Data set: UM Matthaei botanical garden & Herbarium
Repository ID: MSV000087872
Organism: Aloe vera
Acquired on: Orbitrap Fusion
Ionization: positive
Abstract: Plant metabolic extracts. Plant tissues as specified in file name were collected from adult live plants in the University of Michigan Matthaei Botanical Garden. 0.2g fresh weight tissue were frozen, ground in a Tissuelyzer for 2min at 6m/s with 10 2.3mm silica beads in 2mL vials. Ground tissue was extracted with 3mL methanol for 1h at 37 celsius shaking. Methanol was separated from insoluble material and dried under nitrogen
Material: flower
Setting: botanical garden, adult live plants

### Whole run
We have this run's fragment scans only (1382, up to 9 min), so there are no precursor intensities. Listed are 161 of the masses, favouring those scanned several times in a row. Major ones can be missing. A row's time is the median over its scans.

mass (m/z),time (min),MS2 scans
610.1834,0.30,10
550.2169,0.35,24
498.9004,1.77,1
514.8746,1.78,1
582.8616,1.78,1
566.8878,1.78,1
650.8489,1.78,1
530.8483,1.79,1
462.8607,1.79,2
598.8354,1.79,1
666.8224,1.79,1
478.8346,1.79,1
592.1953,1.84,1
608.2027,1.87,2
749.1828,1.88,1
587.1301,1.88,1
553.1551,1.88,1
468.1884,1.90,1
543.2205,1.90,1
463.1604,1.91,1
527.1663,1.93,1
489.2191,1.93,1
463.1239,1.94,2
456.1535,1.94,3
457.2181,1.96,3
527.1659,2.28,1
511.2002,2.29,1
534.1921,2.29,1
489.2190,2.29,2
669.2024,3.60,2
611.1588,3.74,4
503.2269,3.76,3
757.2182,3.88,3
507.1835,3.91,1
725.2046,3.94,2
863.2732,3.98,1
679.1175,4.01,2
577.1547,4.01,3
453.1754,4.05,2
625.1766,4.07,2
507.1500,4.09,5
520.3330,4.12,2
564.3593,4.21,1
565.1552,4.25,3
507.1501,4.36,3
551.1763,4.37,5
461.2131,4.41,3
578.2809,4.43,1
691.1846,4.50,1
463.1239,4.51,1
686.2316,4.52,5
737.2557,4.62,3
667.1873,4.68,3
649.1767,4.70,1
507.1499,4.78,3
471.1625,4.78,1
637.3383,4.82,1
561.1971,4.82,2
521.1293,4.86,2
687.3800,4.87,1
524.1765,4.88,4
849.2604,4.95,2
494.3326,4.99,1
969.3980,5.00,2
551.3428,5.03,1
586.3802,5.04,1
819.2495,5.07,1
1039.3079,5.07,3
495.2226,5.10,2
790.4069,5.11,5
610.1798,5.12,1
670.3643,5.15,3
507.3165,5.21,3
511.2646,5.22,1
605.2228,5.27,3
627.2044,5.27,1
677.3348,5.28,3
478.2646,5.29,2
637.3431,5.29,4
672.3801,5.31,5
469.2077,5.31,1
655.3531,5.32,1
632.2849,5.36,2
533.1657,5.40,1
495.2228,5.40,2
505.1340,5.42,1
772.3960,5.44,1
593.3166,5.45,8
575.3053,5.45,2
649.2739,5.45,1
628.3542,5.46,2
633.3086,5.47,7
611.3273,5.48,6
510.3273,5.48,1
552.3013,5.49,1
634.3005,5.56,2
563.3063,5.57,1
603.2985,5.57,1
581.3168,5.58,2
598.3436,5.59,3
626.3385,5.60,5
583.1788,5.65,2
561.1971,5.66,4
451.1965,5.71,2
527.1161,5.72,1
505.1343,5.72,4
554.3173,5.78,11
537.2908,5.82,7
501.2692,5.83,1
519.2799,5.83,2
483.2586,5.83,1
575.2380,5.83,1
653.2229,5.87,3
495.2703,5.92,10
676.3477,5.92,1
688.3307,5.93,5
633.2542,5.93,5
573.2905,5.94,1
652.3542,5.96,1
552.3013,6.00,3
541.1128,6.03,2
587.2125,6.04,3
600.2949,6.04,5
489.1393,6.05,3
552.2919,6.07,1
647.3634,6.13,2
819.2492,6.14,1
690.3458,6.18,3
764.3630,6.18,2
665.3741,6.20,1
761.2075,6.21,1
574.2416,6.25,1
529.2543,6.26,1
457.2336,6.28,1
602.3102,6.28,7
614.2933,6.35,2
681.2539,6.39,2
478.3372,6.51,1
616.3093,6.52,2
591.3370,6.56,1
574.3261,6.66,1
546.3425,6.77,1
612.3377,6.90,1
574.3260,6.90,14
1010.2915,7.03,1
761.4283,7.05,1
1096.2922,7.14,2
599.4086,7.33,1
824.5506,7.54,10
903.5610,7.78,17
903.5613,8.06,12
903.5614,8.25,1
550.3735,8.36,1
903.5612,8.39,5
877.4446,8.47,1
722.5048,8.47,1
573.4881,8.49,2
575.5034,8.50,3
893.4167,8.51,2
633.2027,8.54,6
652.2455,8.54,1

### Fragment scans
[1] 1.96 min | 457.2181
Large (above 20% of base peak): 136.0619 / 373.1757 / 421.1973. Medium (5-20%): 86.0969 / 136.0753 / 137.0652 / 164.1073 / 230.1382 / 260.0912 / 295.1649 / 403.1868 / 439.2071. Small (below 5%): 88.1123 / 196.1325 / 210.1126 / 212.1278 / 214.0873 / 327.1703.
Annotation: C21H33N2O9+; most likely C21H32N2O9 as [M+H]+. No structure assigned. Estimated probability 0.84.
Peaks: 439.2071 C21H31N2O8+ loss of H2O; 421.1973 C21H29N2O7+ loss of 2 H2O; 403.1868 C21H27N2O6+ loss of 3 H2O; 373.1757 C20H25N2O5+; 327.1703 C19H23N2O3+; 295.1649 C15H23N2O4+; 230.1382 C11H20NO4+; 164.1073 C10H14NO+; 136.0753 C8H10NO+; 86.0969 C5H12N+

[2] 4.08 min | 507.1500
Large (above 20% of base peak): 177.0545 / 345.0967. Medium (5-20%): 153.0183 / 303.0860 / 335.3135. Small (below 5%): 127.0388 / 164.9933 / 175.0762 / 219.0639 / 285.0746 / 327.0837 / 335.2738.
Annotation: C24H27O12+; most likely C24H26O12 as [M+H]+. No structure assigned. Estimated probability 0.99. Likely class: Flavonoids.
Peaks: 345.0967 C18H17O7+; 303.0860 C16H15O6+; 285.0746 C16H13O5+; 177.0545 C10H9O3+; 153.0183 C7H5O4+

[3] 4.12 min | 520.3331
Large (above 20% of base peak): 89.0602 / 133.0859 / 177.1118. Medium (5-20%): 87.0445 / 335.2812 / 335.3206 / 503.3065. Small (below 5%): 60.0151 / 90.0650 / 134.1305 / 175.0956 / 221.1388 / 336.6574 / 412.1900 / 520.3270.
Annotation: Level 2: undecaethylene glycol | C22H46O12 | [M+NH4]+ | OCCOCCOCCOCCOCCOCCOCCOCCOCCOCCOCCO.
Peaks: 503.3065 C22H47O12+ loss of NH3; 221.1388 C10H21O5+; 177.1118 C8H17O4+; 133.0859 C6H13O3+; 89.0602 C4H9O2+; 87.0445 C4H7O2+

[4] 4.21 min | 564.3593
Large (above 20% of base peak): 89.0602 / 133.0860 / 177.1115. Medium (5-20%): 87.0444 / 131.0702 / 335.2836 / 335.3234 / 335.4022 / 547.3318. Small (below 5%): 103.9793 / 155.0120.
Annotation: Tentative: dodecaethylene glycol (C24H50O13, [M+NH4]+), O(CCOCCOCCOCCOCCOCCO)CCOCCOCCOCCOCCOCCO, or a close isomer.
Peaks: 547.3318 C24H51O13+ loss of NH3; 177.1115 C8H17O4+; 133.0860 C6H13O3+; 131.0702 C6H11O3+; 89.0602 C4H9O2+; 87.0444 C4H7O2+

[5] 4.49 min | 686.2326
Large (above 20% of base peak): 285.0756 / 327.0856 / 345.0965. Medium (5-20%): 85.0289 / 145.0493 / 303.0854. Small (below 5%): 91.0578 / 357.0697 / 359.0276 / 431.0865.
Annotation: C30H40NO17+; most likely C30H36O17 as [M+NH4]+. No structure assigned. Estimated probability 0.94.
Peaks: 345.0965 C18H17O7+; 327.0856 C18H15O6+; 303.0854 C16H15O6+; 285.0756 C16H13O5+; 145.0493 C6H9O4+; 85.0289 C4H5O2+

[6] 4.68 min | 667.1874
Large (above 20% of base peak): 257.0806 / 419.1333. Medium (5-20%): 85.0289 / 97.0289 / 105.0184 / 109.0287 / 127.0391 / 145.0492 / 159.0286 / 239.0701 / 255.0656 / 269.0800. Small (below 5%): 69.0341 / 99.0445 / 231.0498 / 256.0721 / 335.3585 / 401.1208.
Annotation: C30H35O17+; most likely C30H34O17 as [M+H]+. No structure assigned. Estimated probability 0.94.
Peaks: 419.1333 C21H23O9+; 269.0800 C16H13O4+; 257.0806 C15H13O4+; 255.0656 C15H11O4+; 239.0701 C15H11O3+; 159.0286 C6H7O5+; 145.0492 C6H9O4+; 127.0391 C6H7O3+; 109.0287 C6H5O2+; 105.0184 C3H5O4+; 97.0289 C5H5O2+; 85.0289 C4H5O2+

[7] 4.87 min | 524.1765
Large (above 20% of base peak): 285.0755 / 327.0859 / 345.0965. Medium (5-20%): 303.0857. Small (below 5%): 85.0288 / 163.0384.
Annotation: C24H30NO12+; most likely C24H26O12 as [M+NH4]+. No structure assigned. Estimated probability 0.99. Likely class: Organooxygen compounds.
Peaks: 345.0965 C18H17O7+; 327.0859 C18H15O6+; 303.0857 C16H15O6+; 285.0755 C16H13O5+

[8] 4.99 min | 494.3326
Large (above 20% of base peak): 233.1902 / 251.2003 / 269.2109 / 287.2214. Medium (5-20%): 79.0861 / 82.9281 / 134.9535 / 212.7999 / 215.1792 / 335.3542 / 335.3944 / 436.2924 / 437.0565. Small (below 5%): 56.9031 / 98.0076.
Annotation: Tentatively the lipid HexCer 18:0;O3 (C24H47NO9, [M+H]+). This scan alone may not settle the call. Estimated probability 0.67.
Peaks: 436.2924 C21H42NO8+ loss of C3H6O; 287.2214 C16H31O4+; 269.2109 C16H29O3+; 251.2003 C16H27O2+; 233.1902 C16H25O+; 215.1792 C16H23+

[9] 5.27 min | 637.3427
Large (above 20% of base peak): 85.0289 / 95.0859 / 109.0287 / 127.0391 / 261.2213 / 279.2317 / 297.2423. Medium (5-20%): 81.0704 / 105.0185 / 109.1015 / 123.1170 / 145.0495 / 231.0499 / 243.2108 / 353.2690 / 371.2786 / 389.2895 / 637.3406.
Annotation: C30H53O14+; most likely C30H52O14 as [M+H]+. No structure assigned. Estimated probability 0.95.
Peaks: 637.3406 C30H53O14+ (precursor); 389.2895 C21H41O6+; 371.2786 C21H39O5+; 353.2690 C21H37O4+; 297.2423 C18H33O3+; 279.2317 C18H31O2+; 261.2213 C18H29O+; 243.2108 C18H27+; 231.0499 C9H11O7+; 145.0495 C6H9O4+; 127.0391 C6H7O3+; 123.1170 C9H15+; 109.1015 C8H13+; 109.0287 C6H5O2+; 105.0185 C3H5O4+; 95.0859 C7H11+; 85.0289 C4H5O2+; 81.0704 C6H9+

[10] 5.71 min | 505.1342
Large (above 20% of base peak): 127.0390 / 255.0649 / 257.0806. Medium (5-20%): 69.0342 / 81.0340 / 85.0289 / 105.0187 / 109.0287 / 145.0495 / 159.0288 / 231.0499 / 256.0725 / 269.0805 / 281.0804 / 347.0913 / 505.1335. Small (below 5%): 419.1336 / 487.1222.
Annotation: C24H25O12+; most likely C24H24O12 as [M+H]+. No structure assigned. Estimated probability 0.99.
Peaks: 505.1335 C24H25O12+ (precursor); 487.1222 C24H23O11+ loss of H2O; 419.1336 C21H23O9+ loss of C3H2O3; 347.0913 C21H15O5+; 281.0804 C17H13O4+; 269.0805 C16H13O4+; 257.0806 C15H13O4+; 255.0649 C15H11O4+; 231.0499 C9H11O7+; 159.0288 C6H7O5+; 145.0495 C6H9O4+; 127.0390 C6H7O3+; 109.0287 C6H5O2+; 105.0187 C3H5O4+; 85.0289 C4H5O2+; 81.0340 C5H5O+; 69.0342 C4H5O+

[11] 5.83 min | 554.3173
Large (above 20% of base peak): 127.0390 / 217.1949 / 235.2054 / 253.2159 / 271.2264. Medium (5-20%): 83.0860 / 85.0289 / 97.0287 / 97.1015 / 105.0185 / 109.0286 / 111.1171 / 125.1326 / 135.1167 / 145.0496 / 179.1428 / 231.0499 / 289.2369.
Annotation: C25H48NO12+; most likely C25H44O12 as [M+NH4]+. No structure assigned. Estimated probability 0.99.
Peaks: 289.2369 C16H33O4+; 271.2264 C16H31O3+; 253.2159 C16H29O2+; 235.2054 C16H27O+; 231.0499 C9H11O7+; 217.1949 C16H25+; 179.1428 C12H19O+; 145.0496 C6H9O4+; 135.1167 C10H15+; 127.0390 C6H7O3+; 125.1326 C9H17+; 111.1171 C8H15+; 109.0286 C6H5O2+; 105.0185 C3H5O4+; 97.1015 C7H13+; 97.0287 C5H5O2+; 85.0289 C4H5O2+; 83.0860 C6H11+

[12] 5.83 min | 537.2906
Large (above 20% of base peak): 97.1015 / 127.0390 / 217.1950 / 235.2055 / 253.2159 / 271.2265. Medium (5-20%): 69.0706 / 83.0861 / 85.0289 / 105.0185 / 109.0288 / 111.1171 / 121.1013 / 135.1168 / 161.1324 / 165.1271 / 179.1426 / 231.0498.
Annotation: Appears at about the same time as scan 11, and the two masses fit one molecule, C25H44O12, as [M+NH4]+ there and [M+H]+ here. So this ion is probably C25H45O12+.
Peaks: 271.2265 C16H31O3+; 253.2159 C16H29O2+; 235.2055 C16H27O+; 231.0498 C9H11O7+; 217.1950 C16H25+; 179.1426 C12H19O+; 165.1271 C11H17O+; 161.1324 C12H17+; 135.1168 C10H15+; 127.0390 C6H7O3+; 121.1013 C9H13+; 111.1171 C8H15+; 109.0288 C6H5O2+; 105.0185 C3H5O4+; 97.1015 C7H13+; 85.0289 C4H5O2+; 83.0861 C6H11+; 69.0706 C5H9+

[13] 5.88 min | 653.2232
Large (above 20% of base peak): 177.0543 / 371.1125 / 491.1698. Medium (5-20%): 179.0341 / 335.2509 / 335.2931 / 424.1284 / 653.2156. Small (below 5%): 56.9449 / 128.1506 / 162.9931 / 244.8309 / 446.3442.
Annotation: C32H38NaO13+; most likely C32H38O13 as [M+Na]+. No structure assigned. This scan alone may not settle the call. Estimated probability 0.86.
Peaks: 653.2156 C32H38NaO13+ (precursor); 371.1125 C20H19O7+; 179.0341 C9H7O4+; 177.0543 C10H9O3+
Candidates for C32H38O13 [M+Na]+, with the chance of each: 5% CC=C1C(OC2OC(CO)C(O)C(O)C2O)OC=C(C(=O)OCCc2ccc(O)cc2)C1CC(=O)Oc1ccc(CCO)cc1; 5% CC=C1C(OC2OC(CO)C(O)C(O)C2O)OC=C(C(=O)OCCc2ccc(O)cc2)C1CC(=O)OCCc1ccc(O)cc1; 90% other

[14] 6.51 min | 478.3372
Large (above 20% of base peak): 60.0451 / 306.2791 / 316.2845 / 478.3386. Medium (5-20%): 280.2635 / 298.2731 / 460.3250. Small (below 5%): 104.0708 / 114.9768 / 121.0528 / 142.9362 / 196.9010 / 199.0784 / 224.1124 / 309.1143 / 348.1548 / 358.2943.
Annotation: Tentatively the lipid HexCer 18:0;O2 (C24H47NO8, [M+H]+). Estimated probability 0.60.
Peaks: 478.3386 C24H48NO8+ (precursor); 460.3250 C24H46NO7+ loss of H2O; 358.2943 C20H40NO4+; 316.2845 C18H38NO3+; 298.2731 C18H36NO2+; 280.2635 C18H34NO+; 224.1124 C8H18NO6+; 60.0451 C2H6NO+

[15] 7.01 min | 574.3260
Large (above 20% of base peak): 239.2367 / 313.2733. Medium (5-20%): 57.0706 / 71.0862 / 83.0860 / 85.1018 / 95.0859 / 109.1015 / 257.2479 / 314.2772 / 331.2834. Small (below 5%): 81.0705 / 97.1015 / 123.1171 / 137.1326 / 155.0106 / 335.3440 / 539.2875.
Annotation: Tentatively the lipid SQMG 16:0 (C25H48O11S, [M+NH4]+). This scan alone may not settle the call. Estimated probability 0.60.
Peaks: 331.2834 C19H39O4+; 313.2733 C19H37O3+; 257.2479 C16H33O2+; 239.2367 C16H31O+; 137.1326 C10H17+; 109.1015 C8H13+; 95.0859 C7H11+; 85.1018 C6H13+; 83.0860 C6H11+; 81.0705 C6H9+; 71.0862 C5H11+; 57.0706 C4H9+

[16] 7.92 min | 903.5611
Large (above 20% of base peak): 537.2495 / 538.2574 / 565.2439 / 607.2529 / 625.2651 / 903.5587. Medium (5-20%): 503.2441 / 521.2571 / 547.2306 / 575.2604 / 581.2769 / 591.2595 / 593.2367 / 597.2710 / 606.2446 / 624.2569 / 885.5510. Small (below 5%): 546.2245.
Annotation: Tentatively C=Cc1c(C)c2cc3nc(c4c5nc(cc6[nH]c(cc1[nH]2)c(C)c6CC)C(C)=C5C(=O)OC4(O)C(=O)OC)C(CCC(=O)OCC=C(C)CCCC(C)CCCC(C)CCCC(C)C)C3C or a related isomer (C55H74N4O7, [M+H]+). Estimated probability 0.61. Likely class: Tetrapyrroles and derivatives.
Peaks: 903.5587 C55H75N4O7+ (precursor); 885.5510 C55H73N4O6+ loss of H2O; 625.2651 C35H37N4O7+; 624.2569 C35H36N4O7+•; 607.2529 C35H35N4O6+; 597.2710 C34H37N4O6+; 591.2595 C35H35N4O5+; 581.2769 C34H37N4O5+; 565.2439 C33H33N4O5+; 547.2306 C30H33N3O7+•; 546.2245 C30H32N3O7+; 537.2495 C32H33N4O4+; 521.2571 C32H33N4O3+

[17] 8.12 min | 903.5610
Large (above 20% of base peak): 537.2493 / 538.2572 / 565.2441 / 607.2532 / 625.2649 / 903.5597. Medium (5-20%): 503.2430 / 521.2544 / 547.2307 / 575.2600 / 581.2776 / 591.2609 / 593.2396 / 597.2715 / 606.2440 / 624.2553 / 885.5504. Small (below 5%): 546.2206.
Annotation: Tentatively C=Cc1c(C)c2cc3nc(c4c5nc(cc6[nH]c(cc1[nH]2)c(C)c6CC)C(C)=C5C(=O)OC4(O)C(=O)OC)C(CCC(=O)OCC=C(C)CCCC(C)CCCC(C)CCCC(C)C)C3C or a related isomer (C55H74N4O7, [M+H]+). Estimated probability 0.62. Likely class: Tetrapyrroles and derivatives.
Peaks: 903.5597 C55H75N4O7+ (precursor); 885.5504 C55H73N4O6+ loss of H2O; 625.2649 C35H37N4O7+; 624.2553 C35H36N4O7+•; 607.2532 C35H35N4O6+; 597.2715 C34H37N4O6+; 593.2396 C34H33N4O6+; 591.2609 C35H35N4O5+; 581.2776 C34H37N4O5+; 565.2441 C33H33N4O5+; 547.2307 C30H33N3O7+•; 537.2493 C32H33N4O4+

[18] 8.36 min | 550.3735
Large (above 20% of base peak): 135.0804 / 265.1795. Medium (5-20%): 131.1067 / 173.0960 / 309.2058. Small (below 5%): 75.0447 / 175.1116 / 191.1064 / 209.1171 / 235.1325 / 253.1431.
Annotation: Tentatively CCCCOCCOCC(O)COc1ccc(C(C)(C)c2ccc(OCC(O)COCCCC)cc2)cc1 (C31H48O7, [M+NH4]+). Estimated probability 0.65.
Peaks: 309.2058 C18H29O4+; 265.1795 C16H25O3+; 173.0960 C12H13O+; 135.0804 C9H11O+; 131.1067 C7H15O2+
Candidates for C31H48O7 [M+NH4]+, with the chance of each: 65% CCCCOCCOCC(O)COc1ccc(C(C)(C)c2ccc(OCC(O)COCCCC)cc2)cc1; 3% CC(C)COCCOCC(O)COc1ccc(C(C)(C)c2ccc(OCC(O)COCC(C)C)cc2)cc1 (in silico); 32% other

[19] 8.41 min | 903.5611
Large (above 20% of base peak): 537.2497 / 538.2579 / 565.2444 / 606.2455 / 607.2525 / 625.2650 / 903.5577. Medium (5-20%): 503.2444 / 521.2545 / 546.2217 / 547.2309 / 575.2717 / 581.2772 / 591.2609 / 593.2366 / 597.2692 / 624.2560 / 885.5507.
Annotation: Tentatively C=Cc1c(C)c2cc3nc(c4c5nc(cc6[nH]c(cc1[nH]2)c(C)c6CC)C(C)=C5C(=O)OC4(O)C(=O)OC)C(CCC(=O)OCC=C(C)CCCC(C)CCCC(C)CCCC(C)C)C3C or a related isomer (C55H74N4O7, [M+H]+). Estimated probability 0.61. Likely class: Tetrapyrroles and derivatives.
Peaks: 903.5577 C55H75N4O7+ (precursor); 885.5507 C55H73N4O6+ loss of H2O; 625.2650 C35H37N4O7+; 624.2560 C35H36N4O7+•; 607.2525 C35H35N4O6+; 606.2455 C35H34N4O6+•; 597.2692 C34H37N4O6+; 591.2609 C35H35N4O5+; 581.2772 C34H37N4O5+; 565.2444 C33H33N4O5+; 547.2309 C30H33N3O7+•; 546.2217 C30H32N3O7+; 537.2497 C32H33N4O4+

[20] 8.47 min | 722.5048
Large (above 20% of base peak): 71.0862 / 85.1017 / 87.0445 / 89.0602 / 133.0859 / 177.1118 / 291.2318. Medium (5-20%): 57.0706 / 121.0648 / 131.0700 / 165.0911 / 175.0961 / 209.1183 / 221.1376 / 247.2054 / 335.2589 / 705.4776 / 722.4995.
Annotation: Tentatively CCCCCCCCCc1ccc(OCCOCCOCCOCCOCCOCCOCCOCCOCCOCCOCCO)cc1 or a related isomer (C37H68O12, [M+NH4]+). Estimated probability 0.52. Likely class: Phenol ethers.
Peaks: 722.4995 C37H72NO12+ (precursor); 705.4776 C37H69O12+ loss of NH3; 335.2589 C21H35O3+; 291.2318 C19H31O2+; 247.2054 C17H27O+; 221.1376 C10H21O5+; 209.1183 C12H17O3+; 177.1118 C8H17O4+; 175.0961 C8H15O4+; 165.0911 C10H13O2+; 133.0859 C6H13O3+; 131.0700 C6H11O3+; 121.0648 C8H9O+; 89.0602 C4H9O2+; 87.0445 C4H7O2+; 85.1017 C6H13+; 71.0862 C5H11+; 57.0706 C4H9+
Candidates for C37H68O12 [M+NH4]+, with the chance of each: 37% CCCCCCCCCc1ccc(OCCOCCOCCOCCOCCOCCOCCOCCOCCOCCOCCO)cc1; 11% CCCCCCC(C)(C)c1ccc(OCCOCCOCCOCCOCCOCCOCCOCCOCCOCCOCCO)cc1; 6% CCC(C)CCC(CC)c1ccc(OCCOCCOCCOCCOCCOCCOCCOCCOCCOCCOCCO)cc1; 46% other

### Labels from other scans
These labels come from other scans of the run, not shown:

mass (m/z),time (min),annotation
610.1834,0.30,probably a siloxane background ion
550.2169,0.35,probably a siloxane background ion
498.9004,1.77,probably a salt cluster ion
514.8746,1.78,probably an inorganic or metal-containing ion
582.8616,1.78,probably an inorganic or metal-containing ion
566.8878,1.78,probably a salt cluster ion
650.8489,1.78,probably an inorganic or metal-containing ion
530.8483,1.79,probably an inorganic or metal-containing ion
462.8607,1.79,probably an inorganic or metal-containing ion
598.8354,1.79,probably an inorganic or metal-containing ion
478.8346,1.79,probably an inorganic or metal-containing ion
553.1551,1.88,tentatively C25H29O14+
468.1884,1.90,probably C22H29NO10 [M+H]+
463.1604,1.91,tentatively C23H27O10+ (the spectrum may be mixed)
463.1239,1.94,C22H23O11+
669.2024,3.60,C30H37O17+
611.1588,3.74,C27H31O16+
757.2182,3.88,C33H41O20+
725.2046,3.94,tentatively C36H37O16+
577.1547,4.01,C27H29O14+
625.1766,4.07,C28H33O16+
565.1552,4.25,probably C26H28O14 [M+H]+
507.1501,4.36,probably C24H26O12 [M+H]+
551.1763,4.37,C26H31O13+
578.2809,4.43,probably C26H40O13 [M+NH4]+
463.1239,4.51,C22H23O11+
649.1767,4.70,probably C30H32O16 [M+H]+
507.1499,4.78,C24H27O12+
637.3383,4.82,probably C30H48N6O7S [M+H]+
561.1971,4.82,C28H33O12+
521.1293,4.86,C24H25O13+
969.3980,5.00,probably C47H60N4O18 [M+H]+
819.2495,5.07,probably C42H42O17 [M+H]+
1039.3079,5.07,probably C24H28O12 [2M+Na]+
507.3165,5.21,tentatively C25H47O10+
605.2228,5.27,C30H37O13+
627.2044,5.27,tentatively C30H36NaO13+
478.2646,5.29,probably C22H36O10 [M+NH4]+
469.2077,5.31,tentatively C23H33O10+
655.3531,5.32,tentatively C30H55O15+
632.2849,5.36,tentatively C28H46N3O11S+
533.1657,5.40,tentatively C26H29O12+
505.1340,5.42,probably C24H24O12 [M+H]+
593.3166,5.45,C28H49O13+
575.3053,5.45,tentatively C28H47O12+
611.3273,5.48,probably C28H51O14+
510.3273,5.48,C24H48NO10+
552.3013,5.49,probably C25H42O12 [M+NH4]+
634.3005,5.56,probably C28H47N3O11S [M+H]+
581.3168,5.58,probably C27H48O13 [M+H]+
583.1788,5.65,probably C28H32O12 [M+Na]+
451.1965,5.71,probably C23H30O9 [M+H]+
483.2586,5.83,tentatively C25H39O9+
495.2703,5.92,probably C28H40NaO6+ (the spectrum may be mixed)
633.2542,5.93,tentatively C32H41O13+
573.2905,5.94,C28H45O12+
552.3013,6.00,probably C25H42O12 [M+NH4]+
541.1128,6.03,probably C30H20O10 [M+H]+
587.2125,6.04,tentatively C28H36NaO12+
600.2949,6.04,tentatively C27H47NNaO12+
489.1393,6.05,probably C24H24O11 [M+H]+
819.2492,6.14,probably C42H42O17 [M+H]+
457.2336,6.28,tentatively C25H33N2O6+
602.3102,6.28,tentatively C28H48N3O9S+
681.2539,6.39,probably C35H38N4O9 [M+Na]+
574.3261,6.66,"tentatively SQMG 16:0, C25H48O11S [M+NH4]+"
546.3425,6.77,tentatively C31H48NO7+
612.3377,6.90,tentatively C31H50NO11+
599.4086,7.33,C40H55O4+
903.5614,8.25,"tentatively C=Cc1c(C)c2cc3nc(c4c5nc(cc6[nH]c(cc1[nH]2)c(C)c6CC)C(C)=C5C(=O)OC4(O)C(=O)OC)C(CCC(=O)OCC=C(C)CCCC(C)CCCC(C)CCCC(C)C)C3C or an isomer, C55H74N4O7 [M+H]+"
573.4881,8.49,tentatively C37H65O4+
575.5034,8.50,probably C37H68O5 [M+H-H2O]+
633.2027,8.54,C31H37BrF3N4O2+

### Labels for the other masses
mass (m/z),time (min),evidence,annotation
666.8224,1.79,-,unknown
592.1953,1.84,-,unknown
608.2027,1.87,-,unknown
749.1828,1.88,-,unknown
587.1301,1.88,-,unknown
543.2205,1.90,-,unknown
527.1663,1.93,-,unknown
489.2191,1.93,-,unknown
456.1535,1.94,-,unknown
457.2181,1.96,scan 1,probably C21H32N2O9 [M+H]+
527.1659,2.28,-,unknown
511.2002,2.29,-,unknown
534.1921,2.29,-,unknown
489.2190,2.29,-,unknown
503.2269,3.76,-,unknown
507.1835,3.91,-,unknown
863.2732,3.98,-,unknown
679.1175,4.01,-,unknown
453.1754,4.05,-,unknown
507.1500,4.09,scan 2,probably C24H26O12 [M+H]+
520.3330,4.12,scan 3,"putatively undecaethylene glycol, C22H46O12 [M+NH4]+, usually a lab contaminant"
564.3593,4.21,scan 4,"tentatively dodecaethylene glycol or an isomer, C24H50O13 [M+NH4]+, usually a lab contaminant"
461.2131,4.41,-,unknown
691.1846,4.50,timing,probably [M+Na]+ of the molecule that gives 686.2316 (C30H36O17)
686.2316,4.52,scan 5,probably C30H36O17 [M+NH4]+
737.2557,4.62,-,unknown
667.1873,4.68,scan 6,probably C30H34O17 [M+H]+
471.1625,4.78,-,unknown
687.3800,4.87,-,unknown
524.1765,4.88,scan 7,probably C24H26O12 [M+NH4]+
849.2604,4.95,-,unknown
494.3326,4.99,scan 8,"tentatively HexCer 18:0;O3, C24H47NO9 [M+H]+"
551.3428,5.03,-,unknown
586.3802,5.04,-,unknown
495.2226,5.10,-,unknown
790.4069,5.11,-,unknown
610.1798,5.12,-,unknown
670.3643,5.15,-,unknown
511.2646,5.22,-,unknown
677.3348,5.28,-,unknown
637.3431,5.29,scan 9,probably C30H52O14 [M+H]+
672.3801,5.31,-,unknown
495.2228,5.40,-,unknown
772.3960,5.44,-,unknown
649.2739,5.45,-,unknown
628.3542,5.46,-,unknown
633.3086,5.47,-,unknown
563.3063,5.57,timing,probably [M+H-H2O]+ of the molecule that gives 581.3168 (C27H48O13)
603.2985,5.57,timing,probably [M+Na]+ of the molecule that gives 581.3168 (C27H48O13)
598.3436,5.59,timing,probably [M+NH4]+ of the molecule that gives 581.3168 (C27H48O13)
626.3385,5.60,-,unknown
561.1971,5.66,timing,probably [M+H]+ of the molecule that gives 583.1788 (C28H32O12)
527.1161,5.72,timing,probably [M+Na]+ of the molecule that gives 505.1343 (C24H24O12)
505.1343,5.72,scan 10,probably C24H24O12 [M+H]+
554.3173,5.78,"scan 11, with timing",probably [M+NH4]+ of the molecule that gives 537.2908 (C25H44O12)
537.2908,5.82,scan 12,probably C25H44O12 [M+H]+
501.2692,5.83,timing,probably [M+H-2H2O]+ of the molecule that gives 537.2908 (C25H44O12)
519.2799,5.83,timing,probably [M+H-H2O]+ of the molecule that gives 537.2908 (C25H44O12)
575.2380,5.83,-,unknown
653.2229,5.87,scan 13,probably C32H38O13 [M+Na]+
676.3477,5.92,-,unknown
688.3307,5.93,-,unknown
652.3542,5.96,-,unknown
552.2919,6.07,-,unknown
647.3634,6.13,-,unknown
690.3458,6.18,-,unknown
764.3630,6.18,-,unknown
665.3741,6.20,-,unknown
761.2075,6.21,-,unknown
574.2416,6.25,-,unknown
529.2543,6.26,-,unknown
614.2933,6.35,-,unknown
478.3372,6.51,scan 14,"tentatively HexCer 18:0;O2, C24H47NO8 [M+H]+"
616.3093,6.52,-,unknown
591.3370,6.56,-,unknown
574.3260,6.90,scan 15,"tentatively SQMG 16:0, C25H48O11S [M+NH4]+"
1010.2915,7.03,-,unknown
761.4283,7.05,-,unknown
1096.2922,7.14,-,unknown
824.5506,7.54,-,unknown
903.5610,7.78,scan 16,"tentatively C=Cc1c(C)c2cc3nc(c4c5nc(cc6[nH]c(cc1[nH]2)c(C)c6CC)C(C)=C5C(=O)OC4(O)C(=O)OC)C(CCC(=O)OCC=C(C)CCCC(C)CCCC(C)CCCC(C)C)C3C or an isomer, C55H74N4O7 [M+H]+"
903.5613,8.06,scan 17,"tentatively C=Cc1c(C)c2cc3nc(c4c5nc(cc6[nH]c(cc1[nH]2)c(C)c6CC)C(C)=C5C(=O)OC4(O)C(=O)OC)C(CCC(=O)OCC=C(C)CCCC(C)CCCC(C)CCCC(C)C)C3C or an isomer, C55H74N4O7 [M+H]+"
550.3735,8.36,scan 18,"tentatively CCCCOCCOCC(O)COc1ccc(C(C)(C)c2ccc(OCC(O)COCCCC)cc2)cc1, C31H48O7 [M+NH4]+, usually a lab contaminant"
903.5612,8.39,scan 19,"tentatively C=Cc1c(C)c2cc3nc(c4c5nc(cc6[nH]c(cc1[nH]2)c(C)c6CC)C(C)=C5C(=O)OC4(O)C(=O)OC)C(CCC(=O)OCC=C(C)CCCC(C)CCCC(C)CCCC(C)C)C3C or an isomer, C55H74N4O7 [M+H]+"
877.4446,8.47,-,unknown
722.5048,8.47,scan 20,"tentatively CCCCCCCCCc1ccc(OCCOCCOCCOCCOCCOCCOCCOCCOCCOCCOCCO)cc1 or an isomer, C37H68O12 [M+NH4]+, usually a lab contaminant"
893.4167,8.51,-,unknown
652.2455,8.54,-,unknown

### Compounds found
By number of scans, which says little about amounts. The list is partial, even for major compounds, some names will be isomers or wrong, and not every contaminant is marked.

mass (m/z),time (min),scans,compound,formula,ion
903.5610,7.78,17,tentatively C=Cc1c(C)c2cc3nc(c4c5nc(cc6[nH]c(cc1[nH]2)c(C)c6CC)C(C)=C5C(=O)OC4(O)C(=O)OC)C(CCC(=O)OCC=C(C)CCCC(C)CCCC(C)CCCC(C)C)C3C or an isomer,C55H74N4O7,[M+H]+
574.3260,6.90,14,tentatively SQMG 16:0,C25H48O11S,[M+NH4]+
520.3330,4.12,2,"putatively undecaethylene glycol, usually a lab contaminant",C22H46O12,[M+NH4]+
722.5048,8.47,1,"tentatively CCCCCCCCCc1ccc(OCCOCCOCCOCCOCCOCCOCCOCCOCCOCCOCCO)cc1 or an isomer, usually a lab contaminant",C37H68O12,[M+NH4]+
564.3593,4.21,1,"tentatively dodecaethylene glycol or an isomer, usually a lab contaminant",C24H50O13,[M+NH4]+
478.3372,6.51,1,tentatively HexCer 18:0;O2,C24H47NO8,[M+H]+
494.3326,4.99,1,tentatively HexCer 18:0;O3,C24H47NO9,[M+H]+
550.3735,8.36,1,"tentatively CCCCOCCOCC(O)COc1ccc(C(C)(C)c2ccc(OCC(O)COCCCC)cc2)cc1, usually a lab contaminant",C31H48O7,[M+NH4]+